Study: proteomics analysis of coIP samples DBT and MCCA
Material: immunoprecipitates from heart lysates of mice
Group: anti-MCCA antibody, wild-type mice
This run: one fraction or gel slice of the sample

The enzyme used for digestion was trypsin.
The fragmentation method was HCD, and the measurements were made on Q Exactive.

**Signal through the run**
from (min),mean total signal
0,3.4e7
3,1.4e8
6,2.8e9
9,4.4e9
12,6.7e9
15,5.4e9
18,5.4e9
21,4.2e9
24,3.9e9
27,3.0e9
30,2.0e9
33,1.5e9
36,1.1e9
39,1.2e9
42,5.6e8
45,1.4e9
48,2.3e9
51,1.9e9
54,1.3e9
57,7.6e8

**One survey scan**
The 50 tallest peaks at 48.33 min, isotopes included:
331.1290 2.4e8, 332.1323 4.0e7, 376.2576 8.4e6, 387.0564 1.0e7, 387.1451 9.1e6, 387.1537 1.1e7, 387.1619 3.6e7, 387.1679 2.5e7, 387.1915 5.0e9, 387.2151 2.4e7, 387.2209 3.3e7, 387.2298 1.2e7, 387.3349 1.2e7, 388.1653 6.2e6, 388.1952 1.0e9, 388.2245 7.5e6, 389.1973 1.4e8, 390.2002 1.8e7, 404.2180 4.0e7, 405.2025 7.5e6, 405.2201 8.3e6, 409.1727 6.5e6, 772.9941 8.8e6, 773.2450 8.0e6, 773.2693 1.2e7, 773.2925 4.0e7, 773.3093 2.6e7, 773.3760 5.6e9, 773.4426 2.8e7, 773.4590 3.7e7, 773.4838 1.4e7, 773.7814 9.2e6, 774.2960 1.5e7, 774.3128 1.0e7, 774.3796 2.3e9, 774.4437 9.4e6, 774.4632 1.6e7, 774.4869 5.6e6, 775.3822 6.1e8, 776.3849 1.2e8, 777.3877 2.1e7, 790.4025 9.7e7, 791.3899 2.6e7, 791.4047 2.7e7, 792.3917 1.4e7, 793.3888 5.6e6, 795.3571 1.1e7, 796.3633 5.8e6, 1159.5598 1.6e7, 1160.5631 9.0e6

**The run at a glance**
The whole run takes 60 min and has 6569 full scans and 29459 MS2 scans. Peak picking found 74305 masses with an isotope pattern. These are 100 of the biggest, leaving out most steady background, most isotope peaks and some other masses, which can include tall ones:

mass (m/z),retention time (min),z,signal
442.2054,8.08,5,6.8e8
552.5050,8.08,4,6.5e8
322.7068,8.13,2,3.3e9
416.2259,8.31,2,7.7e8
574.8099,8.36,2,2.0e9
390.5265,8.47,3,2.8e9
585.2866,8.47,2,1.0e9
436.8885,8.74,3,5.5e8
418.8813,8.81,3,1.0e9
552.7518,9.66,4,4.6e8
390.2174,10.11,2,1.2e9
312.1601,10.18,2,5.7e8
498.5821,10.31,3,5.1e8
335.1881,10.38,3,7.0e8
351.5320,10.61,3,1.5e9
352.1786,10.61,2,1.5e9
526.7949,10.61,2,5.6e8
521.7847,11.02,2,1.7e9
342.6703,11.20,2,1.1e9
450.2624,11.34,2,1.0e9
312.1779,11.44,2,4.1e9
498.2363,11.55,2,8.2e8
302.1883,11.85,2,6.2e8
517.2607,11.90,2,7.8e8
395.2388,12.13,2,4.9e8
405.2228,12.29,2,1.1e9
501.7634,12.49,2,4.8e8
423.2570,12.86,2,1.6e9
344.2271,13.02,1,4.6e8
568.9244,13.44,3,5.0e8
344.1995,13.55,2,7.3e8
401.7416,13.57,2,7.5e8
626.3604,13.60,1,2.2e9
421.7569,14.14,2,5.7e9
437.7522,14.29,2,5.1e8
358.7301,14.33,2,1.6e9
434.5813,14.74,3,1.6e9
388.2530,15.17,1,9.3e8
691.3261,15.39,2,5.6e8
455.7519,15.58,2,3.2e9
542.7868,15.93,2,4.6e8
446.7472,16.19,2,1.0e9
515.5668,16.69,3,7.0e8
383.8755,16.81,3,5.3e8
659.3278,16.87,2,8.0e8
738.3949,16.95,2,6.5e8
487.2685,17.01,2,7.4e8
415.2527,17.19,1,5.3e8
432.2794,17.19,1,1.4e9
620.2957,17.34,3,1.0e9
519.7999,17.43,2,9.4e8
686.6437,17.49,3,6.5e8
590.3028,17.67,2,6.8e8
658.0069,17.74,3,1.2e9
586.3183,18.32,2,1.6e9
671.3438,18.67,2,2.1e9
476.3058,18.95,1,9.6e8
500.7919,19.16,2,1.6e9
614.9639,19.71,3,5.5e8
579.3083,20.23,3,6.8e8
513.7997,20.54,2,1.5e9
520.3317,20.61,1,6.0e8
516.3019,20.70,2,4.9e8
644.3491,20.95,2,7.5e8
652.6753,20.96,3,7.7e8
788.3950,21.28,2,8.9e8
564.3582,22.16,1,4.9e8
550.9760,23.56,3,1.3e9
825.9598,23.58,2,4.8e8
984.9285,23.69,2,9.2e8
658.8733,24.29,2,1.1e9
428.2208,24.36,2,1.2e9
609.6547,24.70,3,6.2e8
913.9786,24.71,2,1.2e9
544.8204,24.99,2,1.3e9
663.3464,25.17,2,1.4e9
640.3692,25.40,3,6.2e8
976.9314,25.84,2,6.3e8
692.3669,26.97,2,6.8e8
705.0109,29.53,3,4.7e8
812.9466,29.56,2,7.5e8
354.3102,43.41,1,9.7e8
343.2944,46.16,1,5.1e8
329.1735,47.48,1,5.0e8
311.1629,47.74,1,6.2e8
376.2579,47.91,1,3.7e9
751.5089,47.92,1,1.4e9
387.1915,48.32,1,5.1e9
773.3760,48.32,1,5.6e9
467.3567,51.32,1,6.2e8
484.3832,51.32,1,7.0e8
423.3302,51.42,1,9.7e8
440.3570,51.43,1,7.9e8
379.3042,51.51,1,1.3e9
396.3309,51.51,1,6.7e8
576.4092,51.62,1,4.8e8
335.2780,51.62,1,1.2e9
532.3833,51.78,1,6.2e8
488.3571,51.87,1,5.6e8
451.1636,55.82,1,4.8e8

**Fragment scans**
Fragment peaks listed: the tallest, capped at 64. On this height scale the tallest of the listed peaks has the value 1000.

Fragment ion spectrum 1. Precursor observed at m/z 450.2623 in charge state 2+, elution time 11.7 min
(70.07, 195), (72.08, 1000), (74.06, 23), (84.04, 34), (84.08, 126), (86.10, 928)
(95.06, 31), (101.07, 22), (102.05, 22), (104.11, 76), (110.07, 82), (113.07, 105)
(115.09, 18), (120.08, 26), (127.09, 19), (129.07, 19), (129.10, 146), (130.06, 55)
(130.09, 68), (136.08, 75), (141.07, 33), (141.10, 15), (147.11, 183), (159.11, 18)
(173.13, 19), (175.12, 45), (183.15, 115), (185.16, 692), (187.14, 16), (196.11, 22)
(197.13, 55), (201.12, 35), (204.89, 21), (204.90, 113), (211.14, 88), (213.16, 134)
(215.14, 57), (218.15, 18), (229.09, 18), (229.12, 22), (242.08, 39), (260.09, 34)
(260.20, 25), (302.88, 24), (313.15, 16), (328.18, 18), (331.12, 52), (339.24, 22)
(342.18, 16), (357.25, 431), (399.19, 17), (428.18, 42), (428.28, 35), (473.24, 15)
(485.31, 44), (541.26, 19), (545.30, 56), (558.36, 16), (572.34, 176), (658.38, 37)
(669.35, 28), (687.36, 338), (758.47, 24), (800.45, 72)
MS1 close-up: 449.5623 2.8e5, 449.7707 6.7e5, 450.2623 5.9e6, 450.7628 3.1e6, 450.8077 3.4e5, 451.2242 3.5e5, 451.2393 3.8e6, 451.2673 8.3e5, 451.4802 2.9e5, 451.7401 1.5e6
Explained peaks:
  70.07 imm. P
  72.08 imm. V
  84.08 imm. K-NH3
  86.10 imm. L/I
  101.07 int. GA-CO
  129.07 int. GA
  129.10 y1-H2O+
  130.09 y1-NH3+
  147.11 y1+
  183.15 int. PI-CO
  185.16 a2+
  201.12 int. LD-CO
  211.14 int. PI
  213.16 b2+
  229.12 int. LD
  242.08 int. DSG-H2O
  260.09 int. DSG
  260.20 y2+
  313.15 int. SGAP
  328.18 b3+
  331.12 int. DSGA
  339.24 y3-H2O+
  357.25 y3+
  428.28 y4+
  485.31 y5+
  572.34 y6+
  669.35 y7-H2O+
  687.36 y7+
  800.45 y8+
Putative peptide: VLDSGAPIK
Certainty: 99%
Competing matches: nothing close
Protein: ATP synthase F(1) complex catalytic subunit beta, mitochondrial (Atp5f1b, P56480)

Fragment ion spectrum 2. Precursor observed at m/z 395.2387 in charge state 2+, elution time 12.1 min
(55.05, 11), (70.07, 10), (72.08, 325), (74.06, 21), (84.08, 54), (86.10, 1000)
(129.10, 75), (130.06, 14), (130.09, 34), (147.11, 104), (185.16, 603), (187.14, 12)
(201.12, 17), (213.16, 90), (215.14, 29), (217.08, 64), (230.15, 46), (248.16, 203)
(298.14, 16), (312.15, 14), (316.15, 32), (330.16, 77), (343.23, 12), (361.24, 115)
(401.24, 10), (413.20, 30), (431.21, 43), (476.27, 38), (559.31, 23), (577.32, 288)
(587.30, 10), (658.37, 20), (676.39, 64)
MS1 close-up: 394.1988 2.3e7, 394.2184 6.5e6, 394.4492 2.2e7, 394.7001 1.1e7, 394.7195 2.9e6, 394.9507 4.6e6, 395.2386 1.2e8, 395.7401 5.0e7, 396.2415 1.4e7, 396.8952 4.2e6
Explained peaks:
  72.08 imm. V
  74.06 imm. T
  84.08 imm. K-NH3
  86.10 imm. L/I
  129.10 y1-H2O+
  130.09 y1-NH3+
  147.11 y1+
  185.16 a2+
  187.14 int. LT-CO
  201.12 int. VT
  213.16 b2+
  215.14 int. LT
  217.08 int. TD
  230.15 y2-H2O+
  248.16 y2+
  298.14 int. VTD-H2O
  312.15 int. TDL-H2O
  316.15 int. VTD
  330.16 int. TDL
  343.23 y3-H2O+
  361.24 y3+
  431.21 int. TDLT
  476.27 y4+
  559.31 y5-H2O+
  577.32 y5+
  658.37 y6-H2O+
  676.39 y6+
Putative peptide: LVTDLTK
Certainty: 99%
Competing matches: nothing close
Protein: Albumin (ALB, P02769, Bos taurus), a common contaminant

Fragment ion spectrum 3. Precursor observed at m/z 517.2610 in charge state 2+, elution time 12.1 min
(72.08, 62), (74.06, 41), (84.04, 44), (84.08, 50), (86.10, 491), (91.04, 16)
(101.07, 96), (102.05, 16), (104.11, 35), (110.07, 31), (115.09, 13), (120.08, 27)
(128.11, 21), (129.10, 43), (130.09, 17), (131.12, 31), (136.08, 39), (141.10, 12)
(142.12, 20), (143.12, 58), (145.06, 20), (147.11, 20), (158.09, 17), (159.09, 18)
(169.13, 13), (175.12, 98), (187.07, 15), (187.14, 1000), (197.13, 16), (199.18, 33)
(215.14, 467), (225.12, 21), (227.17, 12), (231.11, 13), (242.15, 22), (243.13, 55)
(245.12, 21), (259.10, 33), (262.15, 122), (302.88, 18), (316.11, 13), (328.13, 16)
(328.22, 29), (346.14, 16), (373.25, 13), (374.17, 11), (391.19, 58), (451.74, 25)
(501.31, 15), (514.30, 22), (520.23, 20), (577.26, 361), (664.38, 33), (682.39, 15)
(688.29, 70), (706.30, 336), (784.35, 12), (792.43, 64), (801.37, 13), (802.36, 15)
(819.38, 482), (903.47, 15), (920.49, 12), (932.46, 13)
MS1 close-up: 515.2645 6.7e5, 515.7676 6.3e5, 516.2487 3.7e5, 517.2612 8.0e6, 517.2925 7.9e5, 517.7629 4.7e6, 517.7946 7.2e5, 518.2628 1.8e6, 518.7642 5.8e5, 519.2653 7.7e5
Explained peaks:
  74.06 a1+
  84.04 imm. E-H2O
  86.10 imm. L/I
  102.05 imm. E
  158.09 y1-NH3+
  175.12 y1+
  187.07 int. EG
  187.14 a2+
  197.13 b2-H2O+
  199.18 int. LL-CO
  215.14 b2+
  225.12 int. LE-H2O
  227.17 int. LL
  243.13 int. LE
  245.12 y2-NH3+
  262.15 y2+
  316.11 int. EGE
  328.22 b3+
  374.17 y3-NH3+
  391.19 y3+
  520.23 y4+
  577.26 y5+
  688.29 y6-H2O+
  706.30 y6+
  801.37 y7-H2O+
  802.36 y7-NH3+
  819.38 y7+
  932.46 y8+
Putative peptide: TLLEGEESR
Certainty: 99%
Competing matches: nothing close
Protein: Keratin, type II cytoskeletal 1 (KRT1, P04264, Homo sapiens) (or a close relative), a common contaminant

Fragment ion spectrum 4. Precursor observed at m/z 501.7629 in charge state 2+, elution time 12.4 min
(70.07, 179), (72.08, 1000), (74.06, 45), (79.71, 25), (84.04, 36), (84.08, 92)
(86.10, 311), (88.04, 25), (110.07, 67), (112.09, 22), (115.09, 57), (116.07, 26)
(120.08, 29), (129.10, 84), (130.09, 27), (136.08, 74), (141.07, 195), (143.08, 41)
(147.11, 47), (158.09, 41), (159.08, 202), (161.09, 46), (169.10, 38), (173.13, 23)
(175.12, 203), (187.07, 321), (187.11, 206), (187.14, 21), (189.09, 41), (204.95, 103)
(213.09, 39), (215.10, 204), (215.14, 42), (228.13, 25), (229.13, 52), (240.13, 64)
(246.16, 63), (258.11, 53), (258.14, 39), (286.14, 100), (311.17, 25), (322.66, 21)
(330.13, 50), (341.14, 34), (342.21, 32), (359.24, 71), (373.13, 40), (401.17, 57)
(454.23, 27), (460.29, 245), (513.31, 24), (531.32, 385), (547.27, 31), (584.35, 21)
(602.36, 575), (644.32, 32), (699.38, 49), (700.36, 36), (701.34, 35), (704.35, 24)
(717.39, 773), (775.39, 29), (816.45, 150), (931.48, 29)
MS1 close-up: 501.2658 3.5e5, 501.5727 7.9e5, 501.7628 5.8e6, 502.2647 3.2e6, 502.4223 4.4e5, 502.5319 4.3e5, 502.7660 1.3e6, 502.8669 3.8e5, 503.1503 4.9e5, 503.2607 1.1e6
Explained peaks:
  72.08 imm. V
  74.06 imm. T
  86.10 imm. L/I
  88.04 imm. D
  112.09 imm. R-NH3
  115.09 int. AA-CO
  143.08 int. AA
  158.09 y1-NH3+
  159.08 a2+
  175.12 y1+
  187.07 b2+
  187.11 int. DV-CO
  187.14 int. TL-CO
  215.10 int. DV
  215.14 int. TL
  229.13 y2-NH3+
  246.16 y2+
  258.11 int. DAA
  258.14 a3+
  286.14 b3+
  330.13 int. DVD
  342.21 y3-NH3+
  359.24 y3+
  401.17 b4+
  460.29 y4+
  513.31 y5-H2O+
  531.32 y5+
  584.35 y6-H2O+
  602.36 y6+
  699.38 y7-H2O+
  700.36 y7-NH3+
  717.39 y7+
  816.45 y8+
  931.48 y9+
Putative peptide: ADVDAATLAR
Certainty: 99%
Competing matches: nothing close
Protein: Desmin (Des, P31001)

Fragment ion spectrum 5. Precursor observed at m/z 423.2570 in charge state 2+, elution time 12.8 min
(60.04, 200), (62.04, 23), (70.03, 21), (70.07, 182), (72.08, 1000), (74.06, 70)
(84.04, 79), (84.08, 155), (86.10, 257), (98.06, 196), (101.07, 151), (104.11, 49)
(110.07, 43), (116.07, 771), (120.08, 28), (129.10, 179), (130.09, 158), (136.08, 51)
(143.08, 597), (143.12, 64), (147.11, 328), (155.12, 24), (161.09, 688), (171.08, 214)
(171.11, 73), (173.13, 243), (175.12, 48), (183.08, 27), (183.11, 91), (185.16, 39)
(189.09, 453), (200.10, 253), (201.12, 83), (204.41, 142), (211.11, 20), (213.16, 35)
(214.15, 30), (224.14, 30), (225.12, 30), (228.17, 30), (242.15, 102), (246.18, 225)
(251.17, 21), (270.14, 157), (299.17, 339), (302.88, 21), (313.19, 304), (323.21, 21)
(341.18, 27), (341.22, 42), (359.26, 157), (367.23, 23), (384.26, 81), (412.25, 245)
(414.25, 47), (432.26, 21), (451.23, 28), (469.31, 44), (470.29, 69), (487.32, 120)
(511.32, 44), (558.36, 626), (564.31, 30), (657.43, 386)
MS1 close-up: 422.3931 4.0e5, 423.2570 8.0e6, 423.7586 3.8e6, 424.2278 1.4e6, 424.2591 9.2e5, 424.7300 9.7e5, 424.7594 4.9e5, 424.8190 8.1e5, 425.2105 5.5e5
Explained peaks:
  60.04 a1+
  72.08 imm. V
  74.06 imm. T
  84.04 imm. Q-NH3
  84.08 imm. K-NH3
  86.10 imm. L/I
  101.07 imm. Q
  129.10 y1-H2O+
  130.09 y1-NH3+
  143.12 int. VA-CO
  147.11 y1+
  161.09 a2+
  171.08 b2-H2O+
  171.11 int. VA
  173.13 int. TV-CO
  183.11 int. TV-H2O
  185.16 int. LV-CO
  189.09 b2+
  200.10 int. AQ
  201.12 int. TV
  213.16 int. LV
  214.15 int. QL-CO
  228.17 y2-H2O+
  242.15 int. QL
  246.18 y2+
  270.14 b3-H2O+
  299.17 int. VAQ
  313.19 int. AQL
  341.18 b4-H2O+
  341.22 int. QLV
  359.26 y3+
  412.25 int. VAQL
  414.25 precursor-H2O++
  469.31 y4-H2O+
  470.29 y4-NH3+
  487.32 y4+
  558.36 y5+
  657.43 y6+
Putative peptide: STVAQLVK
Certainty: 99%
Competing matches: nothing close
Protein: ATP synthase F(1) complex subunit alpha, mitochondrial (Atp5f1a, Q03265)

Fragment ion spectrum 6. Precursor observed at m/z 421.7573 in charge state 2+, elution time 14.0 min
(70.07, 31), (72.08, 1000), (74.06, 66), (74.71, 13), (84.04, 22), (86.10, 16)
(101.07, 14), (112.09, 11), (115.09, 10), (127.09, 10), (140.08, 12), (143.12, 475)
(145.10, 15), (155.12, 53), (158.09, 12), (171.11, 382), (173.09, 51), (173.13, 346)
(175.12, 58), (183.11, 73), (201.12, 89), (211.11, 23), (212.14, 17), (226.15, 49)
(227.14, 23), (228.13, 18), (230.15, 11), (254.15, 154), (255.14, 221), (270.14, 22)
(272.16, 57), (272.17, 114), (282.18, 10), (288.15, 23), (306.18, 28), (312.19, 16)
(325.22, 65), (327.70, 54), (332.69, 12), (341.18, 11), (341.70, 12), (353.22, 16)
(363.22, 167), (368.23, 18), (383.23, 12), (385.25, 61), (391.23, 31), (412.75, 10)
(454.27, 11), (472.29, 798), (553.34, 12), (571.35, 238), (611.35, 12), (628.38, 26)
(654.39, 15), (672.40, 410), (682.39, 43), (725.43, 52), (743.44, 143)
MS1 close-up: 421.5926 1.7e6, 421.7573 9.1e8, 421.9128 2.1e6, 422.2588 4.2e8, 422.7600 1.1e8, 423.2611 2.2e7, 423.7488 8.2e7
Explained peaks:
  70.07 imm. P
  72.08 imm. V
  74.06 imm. T
  86.10 imm. L/I
  112.09 imm. R-NH3
  143.12 a2+
  145.10 int. AT-CO
  158.09 y1-NH3+
  171.11 b2+
  173.09 int. AT
  173.13 int. TV-CO
  175.12 y1+
  183.11 int. TV-H2O
  201.12 int. TV
  228.13 y4-NH3++
  254.15 b3-H2O+
  255.14 y2-NH3+
  270.14 int. TVS-H2O
  272.16 b3+
  272.17 y2+
  288.15 int. TVS
  327.70 y6-H2O++
  353.22 b4-H2O+
  363.22 y7-H2O++
  368.23 y3-NH3+
  385.25 y3+
  412.75 precursor-H2O++
  454.27 y4-H2O+
  472.29 y4+
  654.39 y6-H2O+
  672.40 y6+
  725.43 y7-H2O+
  743.44 y7+
Putative peptide: VATVSLPR
Certainty: 99%
Competing matches: nothing close
Protein: Trypsin (P00761, Sus scrofa), a common contaminant

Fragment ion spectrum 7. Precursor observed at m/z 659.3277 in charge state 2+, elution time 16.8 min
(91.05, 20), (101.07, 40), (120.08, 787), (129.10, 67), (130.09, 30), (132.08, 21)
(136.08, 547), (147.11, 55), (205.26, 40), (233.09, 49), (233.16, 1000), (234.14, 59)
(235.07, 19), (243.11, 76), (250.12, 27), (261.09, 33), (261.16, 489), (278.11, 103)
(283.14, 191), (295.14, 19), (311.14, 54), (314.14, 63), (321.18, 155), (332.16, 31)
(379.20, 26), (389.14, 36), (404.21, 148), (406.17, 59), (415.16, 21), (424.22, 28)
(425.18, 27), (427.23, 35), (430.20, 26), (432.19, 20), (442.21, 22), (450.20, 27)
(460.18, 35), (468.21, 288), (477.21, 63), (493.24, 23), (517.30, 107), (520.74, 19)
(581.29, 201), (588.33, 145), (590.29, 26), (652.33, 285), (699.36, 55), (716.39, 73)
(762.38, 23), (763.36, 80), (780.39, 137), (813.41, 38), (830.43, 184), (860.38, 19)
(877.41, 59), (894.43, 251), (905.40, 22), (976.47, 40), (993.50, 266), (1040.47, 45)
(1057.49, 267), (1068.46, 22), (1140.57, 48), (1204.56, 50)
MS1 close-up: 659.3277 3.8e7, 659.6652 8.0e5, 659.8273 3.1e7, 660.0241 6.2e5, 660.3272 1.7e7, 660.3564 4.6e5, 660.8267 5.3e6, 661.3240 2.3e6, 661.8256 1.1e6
Explained peaks:
  101.07 imm. Q
  120.08 imm. F
  129.10 y1-H2O+
  130.09 y1-NH3+
  136.08 imm. Y
  147.11 y1+
  233.16 a2+
  234.14 y2+
  235.07 int. M(ox)S
  243.11 int. NQ
  250.12 int. YN-CO
  261.16 b2+
  278.11 int. YN
  283.14 int. FY-CO
  311.14 int. FY
  314.14 int. NQA
  321.18 y3+
  332.16 int. AIM(ox)
  404.21 y4-CH4SO+
  406.17 int. YNQ
  424.22 b3+
  425.18 int. FYN
  427.23 int. NQAI
  450.20 y4-H2O+
  468.21 y4+
  477.21 int. YNQA
  517.30 y5-CH4SO+
  520.74 y9-NH3++
  581.29 y5+
  588.33 y6-CH4SO+
  652.33 y6+
  716.39 y7-CH4SO+
  762.38 y7-H2O+
  763.36 y7-NH3+
  780.39 y7+
  830.43 y8-CH4SO+
  877.41 y8-NH3+
  894.43 y8+
  993.50 y9-CH4SO+
  1040.47 y9-NH3+
  1057.49 y9+
  1140.57 y10-CH4SO+
  1204.56 y10+
Putative peptide: IFYNQAIM(ox)SSK
Certainty: 99%
Competing matches: nothing close
Protein: Methylcrotonoyl-CoA carboxylase beta chain, mitochondrial (Mccc2, Q3ULD5)

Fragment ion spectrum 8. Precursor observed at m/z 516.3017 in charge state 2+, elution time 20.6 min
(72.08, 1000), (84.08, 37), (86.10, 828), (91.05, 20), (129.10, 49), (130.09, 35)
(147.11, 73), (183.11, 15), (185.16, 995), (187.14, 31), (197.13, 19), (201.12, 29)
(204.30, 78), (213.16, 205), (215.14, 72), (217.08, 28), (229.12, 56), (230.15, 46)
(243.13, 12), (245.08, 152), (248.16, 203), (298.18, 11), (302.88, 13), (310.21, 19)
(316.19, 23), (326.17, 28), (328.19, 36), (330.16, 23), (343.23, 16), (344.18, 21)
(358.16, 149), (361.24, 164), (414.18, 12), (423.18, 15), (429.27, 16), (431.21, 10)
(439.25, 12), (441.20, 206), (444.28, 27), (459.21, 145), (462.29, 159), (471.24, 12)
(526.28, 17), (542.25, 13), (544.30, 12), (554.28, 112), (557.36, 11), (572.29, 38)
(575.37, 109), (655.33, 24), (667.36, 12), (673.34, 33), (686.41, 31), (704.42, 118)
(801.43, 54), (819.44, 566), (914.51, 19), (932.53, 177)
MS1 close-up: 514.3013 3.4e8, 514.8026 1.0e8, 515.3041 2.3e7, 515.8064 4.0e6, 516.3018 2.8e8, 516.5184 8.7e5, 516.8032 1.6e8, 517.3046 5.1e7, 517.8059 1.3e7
Explained peaks:
  72.08 imm. V
  84.08 imm. K-NH3
  86.10 imm. L/I
  129.10 y1-H2O+
  130.09 y1-NH3+
  147.11 y1+
  185.16 a2+
  187.14 int. LT-CO
  197.13 int. LT-H2O
  201.12 int. LD-CO
  213.16 b2+
  215.14 int. LT
  217.08 int. DE-CO
  229.12 int. LD
  230.15 y2-H2O+
  243.13 int. EL
  245.08 int. DE
  248.16 y2+
  298.18 int. TLT-H2O
  316.19 int. TLT
  326.17 int. ELT-H2O
  328.19 b3+
  343.23 y3-H2O+
  344.18 int. ELT
  358.16 int. LDE
  361.24 y3+
  429.27 int. LTLT
  444.28 y4-H2O+
  459.21 int. DELT
  462.29 y4+
  471.24 int. LDEL
  557.36 y5-H2O+
  575.37 y5+
  686.41 y6-H2O+
  704.42 y6+
  801.43 y7-H2O+
  819.44 y7+
  914.51 y8-H2O+
  932.53 y8+
Putative peptide: VLDELTLTK
Certainty: 99%
Competing matches: nothing close
Protein: Keratin, type I cytoskeletal 10 (KRT10, P13645, Homo sapiens) (or a close relative), a common contaminant

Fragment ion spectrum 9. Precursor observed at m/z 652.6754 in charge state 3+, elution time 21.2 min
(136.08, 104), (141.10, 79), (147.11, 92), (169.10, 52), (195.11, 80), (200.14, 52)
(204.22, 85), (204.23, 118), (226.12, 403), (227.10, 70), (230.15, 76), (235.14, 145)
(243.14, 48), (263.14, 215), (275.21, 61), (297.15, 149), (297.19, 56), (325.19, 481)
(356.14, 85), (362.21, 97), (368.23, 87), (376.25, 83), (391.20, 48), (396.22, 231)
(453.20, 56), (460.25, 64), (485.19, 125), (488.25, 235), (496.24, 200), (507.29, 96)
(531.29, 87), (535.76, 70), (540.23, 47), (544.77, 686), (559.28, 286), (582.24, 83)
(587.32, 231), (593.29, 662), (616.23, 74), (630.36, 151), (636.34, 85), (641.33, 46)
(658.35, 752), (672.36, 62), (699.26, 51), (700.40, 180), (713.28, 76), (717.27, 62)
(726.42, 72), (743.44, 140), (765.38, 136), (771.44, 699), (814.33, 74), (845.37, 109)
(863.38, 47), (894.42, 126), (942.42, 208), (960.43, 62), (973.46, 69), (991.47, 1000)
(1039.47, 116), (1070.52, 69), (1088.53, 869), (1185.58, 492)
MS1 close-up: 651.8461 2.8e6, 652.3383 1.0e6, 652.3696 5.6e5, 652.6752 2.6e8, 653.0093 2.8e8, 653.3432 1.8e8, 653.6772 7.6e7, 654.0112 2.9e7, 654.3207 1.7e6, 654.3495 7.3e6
Explained peaks:
  136.08 imm. Y
  141.10 a2+
  147.11 y1+
  169.10 b2+
  195.11 int. PP
  226.12 int. PQ
  227.10 int. PE
  230.15 int. TK
  235.14 int. VY-CO
  263.14 int. VY
  275.21 y2+
  297.15 b3+
  325.19 int. PQV
  356.14 int. PEE
  362.21 int. VYV
  368.23 a4+
  376.25 y3+
  391.20 int. QVY
  396.22 b4+
  453.20 int. PPEE
  485.19 int. PEEE
  488.25 int. PQVY
  496.24 y8++
  507.29 y4+
  531.29 a5+
  535.76 y9-H2O++
  544.77 y9++
  559.28 b5+
  582.24 int. PPEEE
  587.32 int. PQVYV
  593.29 y10++
  616.23 int. PEEEM
  630.36 a6+
  636.34 y5+
  641.33 b6-NH3+
  658.35 b6+
  700.40 int. PQVYVL
  713.28 int. PPEEEM
  717.27 int. PEEEMT
  743.44 a7+
  765.38 y6+
  771.44 b7+
  894.42 y7+
  973.46 y8-H2O+
  991.47 y8+
  1070.52 y9-H2O+
  1088.53 y9+
  1185.58 y10+
Putative peptide: APQVYVLPPPEEEMTKK
Certainty: 99%
Competing matches: nothing close
Protein: Immunoglobulin heavy constant gamma 2A (Ighg2a, P01865) (or a close relative)

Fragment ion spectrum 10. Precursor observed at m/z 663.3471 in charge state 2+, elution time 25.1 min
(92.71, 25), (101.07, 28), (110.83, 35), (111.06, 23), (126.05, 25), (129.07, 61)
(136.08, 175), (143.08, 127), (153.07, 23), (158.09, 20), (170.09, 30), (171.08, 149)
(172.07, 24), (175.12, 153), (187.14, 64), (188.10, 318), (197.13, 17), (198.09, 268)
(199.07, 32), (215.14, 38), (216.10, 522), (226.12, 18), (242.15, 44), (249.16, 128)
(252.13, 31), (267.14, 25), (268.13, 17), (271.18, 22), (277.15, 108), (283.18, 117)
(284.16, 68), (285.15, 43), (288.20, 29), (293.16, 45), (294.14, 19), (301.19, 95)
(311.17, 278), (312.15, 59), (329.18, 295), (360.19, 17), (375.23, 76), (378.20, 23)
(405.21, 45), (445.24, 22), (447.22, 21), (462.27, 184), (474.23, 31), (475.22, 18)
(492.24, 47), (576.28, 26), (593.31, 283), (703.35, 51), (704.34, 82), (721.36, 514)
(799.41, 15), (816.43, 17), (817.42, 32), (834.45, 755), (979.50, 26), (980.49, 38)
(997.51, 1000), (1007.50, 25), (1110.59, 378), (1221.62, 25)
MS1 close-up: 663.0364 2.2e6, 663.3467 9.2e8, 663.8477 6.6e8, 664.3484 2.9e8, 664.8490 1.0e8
Explained peaks:
  101.07 imm. Q
  136.08 imm. Y
  158.09 y1-NH3+
  175.12 y1+
  187.14 int. TL-CO
  188.10 a2+
  197.13 int. TL-H2O
  198.09 b2-H2O+
  199.07 b2-NH3+
  215.14 int. TL
  216.10 b2+
  242.15 int. LQ
  249.16 int. LY-CO
  271.18 y2-NH3+
  277.15 int. LY
  288.20 y2+
  301.19 a3+
  311.17 b3-H2O+
  312.15 b3-NH3+
  329.18 b3+
  360.19 int. TLY-H2O
  375.23 y3+
  378.20 int. TLY
  405.21 int. YLQ
  445.24 y4-NH3+
  462.27 y4+
  474.23 b4-H2O+
  475.22 b4-NH3+
  492.24 b4+
  576.28 y5-NH3+
  593.31 y5+
  703.35 y6-H2O+
  704.34 y6-NH3+
  721.36 y6+
  816.43 y7-H2O+
  817.42 y7-NH3+
  834.45 y7+
  979.50 y8-H2O+
  980.49 y8-NH3+
  997.51 y8+
  1110.59 y9+
Putative peptide: NTLYLQMSSLR
Certainty: 99%
Competing matches: nothing close
Protein: Ig heavy chain V region 5-76 (P18529)

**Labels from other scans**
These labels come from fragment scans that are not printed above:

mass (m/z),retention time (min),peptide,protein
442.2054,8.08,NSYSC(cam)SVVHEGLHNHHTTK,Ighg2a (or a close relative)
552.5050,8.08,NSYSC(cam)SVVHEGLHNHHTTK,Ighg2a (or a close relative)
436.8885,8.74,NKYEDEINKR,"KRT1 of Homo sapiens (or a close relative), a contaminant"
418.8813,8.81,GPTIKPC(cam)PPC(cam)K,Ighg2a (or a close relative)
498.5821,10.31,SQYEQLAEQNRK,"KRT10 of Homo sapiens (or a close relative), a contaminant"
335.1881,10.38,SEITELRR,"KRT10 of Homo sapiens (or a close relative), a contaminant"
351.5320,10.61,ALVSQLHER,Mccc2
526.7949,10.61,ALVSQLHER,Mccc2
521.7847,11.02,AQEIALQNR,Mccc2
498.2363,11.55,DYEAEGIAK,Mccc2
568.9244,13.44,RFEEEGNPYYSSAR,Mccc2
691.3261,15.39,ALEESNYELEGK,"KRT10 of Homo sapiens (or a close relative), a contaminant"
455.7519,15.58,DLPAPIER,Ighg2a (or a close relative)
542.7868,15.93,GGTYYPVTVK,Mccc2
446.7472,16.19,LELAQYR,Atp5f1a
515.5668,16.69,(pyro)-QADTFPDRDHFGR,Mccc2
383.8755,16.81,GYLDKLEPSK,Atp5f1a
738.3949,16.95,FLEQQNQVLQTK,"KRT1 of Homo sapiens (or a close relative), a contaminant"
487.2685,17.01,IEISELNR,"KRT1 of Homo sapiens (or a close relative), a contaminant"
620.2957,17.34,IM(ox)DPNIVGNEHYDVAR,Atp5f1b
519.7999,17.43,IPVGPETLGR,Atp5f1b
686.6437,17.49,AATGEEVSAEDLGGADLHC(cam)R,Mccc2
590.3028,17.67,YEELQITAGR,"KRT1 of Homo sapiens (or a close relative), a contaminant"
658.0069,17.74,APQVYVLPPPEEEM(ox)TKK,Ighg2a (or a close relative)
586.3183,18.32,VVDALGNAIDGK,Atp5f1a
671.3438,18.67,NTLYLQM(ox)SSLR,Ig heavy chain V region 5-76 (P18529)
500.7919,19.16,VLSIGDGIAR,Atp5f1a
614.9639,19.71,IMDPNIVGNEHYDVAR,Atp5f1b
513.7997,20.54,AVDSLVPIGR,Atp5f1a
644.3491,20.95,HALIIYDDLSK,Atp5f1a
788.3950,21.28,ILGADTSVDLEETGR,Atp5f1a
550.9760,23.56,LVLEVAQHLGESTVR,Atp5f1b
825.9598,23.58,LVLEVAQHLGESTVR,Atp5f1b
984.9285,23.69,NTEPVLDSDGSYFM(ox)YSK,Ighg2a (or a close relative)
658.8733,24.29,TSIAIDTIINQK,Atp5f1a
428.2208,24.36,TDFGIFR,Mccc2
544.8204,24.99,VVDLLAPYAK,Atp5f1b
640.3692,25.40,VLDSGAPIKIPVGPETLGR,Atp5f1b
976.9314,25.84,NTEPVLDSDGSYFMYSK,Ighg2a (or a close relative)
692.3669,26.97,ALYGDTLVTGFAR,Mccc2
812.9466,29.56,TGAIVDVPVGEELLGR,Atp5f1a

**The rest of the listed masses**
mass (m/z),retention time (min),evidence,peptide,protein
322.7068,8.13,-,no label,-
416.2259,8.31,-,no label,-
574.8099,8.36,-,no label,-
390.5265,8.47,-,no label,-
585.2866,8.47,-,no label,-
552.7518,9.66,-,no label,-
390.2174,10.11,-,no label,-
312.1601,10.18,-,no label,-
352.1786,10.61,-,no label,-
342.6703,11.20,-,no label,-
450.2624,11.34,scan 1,VLDSGAPIK,Atp5f1b
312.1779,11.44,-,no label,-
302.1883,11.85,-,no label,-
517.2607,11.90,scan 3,TLLEGEESR,"KRT1 of Homo sapiens (or a close relative), a contaminant"
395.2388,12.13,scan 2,LVTDLTK,"ALB of Bos taurus, a contaminant"
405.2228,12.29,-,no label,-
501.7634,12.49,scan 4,ADVDAATLAR,Des
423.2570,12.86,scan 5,STVAQLVK,Atp5f1a
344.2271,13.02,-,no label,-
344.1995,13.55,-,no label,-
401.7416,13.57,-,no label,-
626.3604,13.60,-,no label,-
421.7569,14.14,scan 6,VATVSLPR,"Trypsin (P00761) of Sus scrofa, a contaminant"
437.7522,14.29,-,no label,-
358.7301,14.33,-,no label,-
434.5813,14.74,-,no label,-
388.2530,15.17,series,"likely an ethoxylated polymer, one of a series 44.026 Da apart in neutral mass",-
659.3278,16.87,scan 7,IFYNQAIM(ox)SSK,Mccc2
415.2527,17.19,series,"likely an ethoxylated polymer, one of a series 44.026 Da apart in neutral mass",-
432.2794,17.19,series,"likely an ethoxylated polymer, one of a series 44.026 Da apart in neutral mass",-
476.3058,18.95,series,"likely an ethoxylated polymer, one of a series 44.026 Da apart in neutral mass",-
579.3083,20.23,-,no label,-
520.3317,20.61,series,"likely an ethoxylated polymer, one of a series 44.026 Da apart in neutral mass",-
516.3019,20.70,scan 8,VLDELTLTK,"KRT10 of Homo sapiens (or a close relative), a contaminant"
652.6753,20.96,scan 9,APQVYVLPPPEEEMTKK,Ighg2a (or a close relative)
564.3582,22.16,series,"likely an ethoxylated polymer, one of a series 44.026 Da apart in neutral mass",-
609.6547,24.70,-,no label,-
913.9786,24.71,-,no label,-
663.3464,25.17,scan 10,NTLYLQMSSLR,Ig heavy chain V region 5-76 (P18529)
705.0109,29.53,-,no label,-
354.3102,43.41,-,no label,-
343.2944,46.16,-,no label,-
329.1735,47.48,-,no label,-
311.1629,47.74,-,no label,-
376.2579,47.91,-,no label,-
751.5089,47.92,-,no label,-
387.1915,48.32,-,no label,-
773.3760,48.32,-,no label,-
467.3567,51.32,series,"likely an ethoxylated polymer, one of a series 44.026 Da apart in neutral mass",-
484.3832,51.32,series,"likely an ethoxylated polymer, one of a series 44.026 Da apart in neutral mass",-
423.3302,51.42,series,"likely an ethoxylated polymer, one of a series 44.026 Da apart in neutral mass",-
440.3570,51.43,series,"likely an ethoxylated polymer, one of a series 44.026 Da apart in neutral mass",-
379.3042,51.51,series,"likely an ethoxylated polymer, one of a series 44.026 Da apart in neutral mass",-
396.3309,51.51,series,"likely an ethoxylated polymer, one of a series 44.026 Da apart in neutral mass",-
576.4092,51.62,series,"likely an ethoxylated polymer, one of a series 44.026 Da apart in neutral mass",-
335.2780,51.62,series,"likely an ethoxylated polymer, one of a series 44.026 Da apart in neutral mass",-
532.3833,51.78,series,"likely an ethoxylated polymer, one of a series 44.026 Da apart in neutral mass",-
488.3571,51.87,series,"likely an ethoxylated polymer, one of a series 44.026 Da apart in neutral mass",-
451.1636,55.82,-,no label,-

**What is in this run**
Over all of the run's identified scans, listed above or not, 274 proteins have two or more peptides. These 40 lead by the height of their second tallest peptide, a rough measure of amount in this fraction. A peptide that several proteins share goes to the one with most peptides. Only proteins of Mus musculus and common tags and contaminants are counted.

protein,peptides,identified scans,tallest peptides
"Immunoglobulin heavy constant gamma 2A (Ighg2a, P01865) (or a close relative)",73,386,3.2e9 2.1e9 1.2e9
Ig heavy chain V region 5-76 (P18529),6,47,2.7e9 2.1e9 4.8e7
"ATP synthase F(1) complex subunit alpha, mitochondrial (Atp5f1a, Q03265)",89,419,1.6e9 1.6e9 1.6e9
"Methylcrotonoyl-CoA carboxylase beta chain, mitochondrial (Mccc2, Q3ULD5)",79,489,1.7e9 1.5e9 1.2e9
"ATP synthase F(1) complex catalytic subunit beta, mitochondrial (Atp5f1b, P56480)",61,389,1.4e9 1.3e9 1.3e9
"Keratin, type II cytoskeletal 1 (KRT1, P04264, Homo sapiens), a common contaminant",62,229,7.8e8 7.4e8 6.8e8
"Keratin, type I cytoskeletal 10 (KRT10, P13645, Homo sapiens), a common contaminant",52,179,7.7e8 7.0e8 5.6e8
"Ighg protein (Ighg, Q91Z05)",13,28,9.3e8 6.2e8 6.0e7
"Albumin (ALB, P02769, Bos taurus), a common contaminant",56,174,4.9e8 4.5e8 4.2e8
"Desmin (Des, P31001)",44,145,4.8e8 3.7e8 2.9e8
"Keratin, type II cytoskeletal 2 epidermal (KRT2, P35908, Homo sapiens), a common contaminant",45,112,2.6e8 2.6e8 2.0e8
"TFG protein (Tfg, Q9Z1A1)",14,36,3.7e8 1.8e8 1.3e8
"Keratin, type I cytoskeletal 9 (KRT9, P35527, Homo sapiens), a common contaminant",34,105,2.9e8 1.6e8 1.5e8
"Very long-chain specific acyl-CoA dehydrogenase, mitochondrial (Acadvl, P50544)",44,108,1.6e8 1.4e8 9.5e7
"Sarcalumenin (Srl, Q7TQ48)",34,88,1.7e8 1.4e8 1.1e8
"Trypsin (P00761, Sus scrofa), a common contaminant",13,46,5.7e9 1.2e8 5.0e7
"MAb 31C6 heavy chain (HC, A0A0B6VMB2)",13,33,1.6e8 1.2e8 5.7e7
"Elongation factor 1-alpha 2 (Eef1a2, P62631)",17,33,1.4e8 8.7e7 8.4e7
"ADP/ATP translocase 1 (Slc25a4, P48962)",19,37,1.5e8 8.3e7 6.6e7
"Keratin, type II cytoskeletal 5 (KRT5, P13647, Homo sapiens), a common contaminant",32,49,8.7e7 8.1e7 7.5e7
"Trifunctional enzyme subunit beta, mitochondrial (Hadhb, Q99JY0)",29,51,7.9e7 7.5e7 7.1e7
"Tubulin beta-4B chain (Tubb4b, P68372)",27,74,1.1e8 7.3e7 6.8e7
"Succinate dehydrogenase [ubiquinone] flavoprotein subunit, mitochondrial (Sdha, Q8K2B3)",26,53,7.7e7 7.1e7 5.8e7
"Methylcrotonoyl-CoA carboxylase subunit alpha, mitochondrial (Mccc1, Q99MR8)",35,62,7.6e7 6.6e7 5.8e7
"Keratin, type I cytoskeletal 14 (KRT14, P02533, Homo sapiens), a common contaminant",31,47,7.4e7 6.3e7 6.2e7
"Vimentin (Vim, P20152)",36,62,1.5e8 5.7e7 5.1e7
"Actin, alpha cardiac muscle 1 (Actc1, P68033) (or a close relative)",14,20,6.4e7 4.9e7 3.6e7
"Keratin, type II cytoskeletal 6B (KRT6B, P04259, Homo sapiens), a common contaminant",24,40,6.1e7 4.6e7 4.2e7
"RNA-binding protein FUS (Fus, P56959)",11,25,6.9e7 4.6e7 3.8e7
"60 kDa heat shock protein, mitochondrial (Hspd1, P63038)",31,46,6.6e7 4.4e7 4.1e7
"Myosin-6 (Myh6, Q02566)",66,84,4.4e7 4.1e7 3.4e7
"Electrogenic aspartate/glutamate antiporter SLC25A12, mitochondrial (Slc25a12, Q8BH59)",28,37,4.2e7 4.1e7 3.4e7
"Tubulin alpha-1A chain (Tuba1a, P68369) (or a close relative)",17,36,6.8e7 4.1e7 3.1e7
"Fibromodulin (Fmod, P50608)",9,22,4.6e7 4.1e7 2.8e7
"Heterogeneous nuclear ribonucleoprotein K (Hnrnpk, P61979)",18,31,6.2e7 4.0e7 3.1e7
"Stress-70 protein, mitochondrial (Hspa9, P38647)",34,60,4.8e7 3.6e7 2.7e7
"EH domain-containing protein 2 (Ehd2, Q8BH64)",24,28,5.0e7 3.6e7 3.2e7
"Medium-chain specific acyl-CoA dehydrogenase, mitochondrial (Acadm, P45952)",11,16,4.0e7 3.6e7 1.3e7
"Titin (Ttn, A2ASS6)",2,2,3.8e7 3.6e7
"Keratin, type II cytoskeletal 6A (KRT6A, P02538, Homo sapiens), a common contaminant",4,5,4.3e7 3.5e7 2.8e7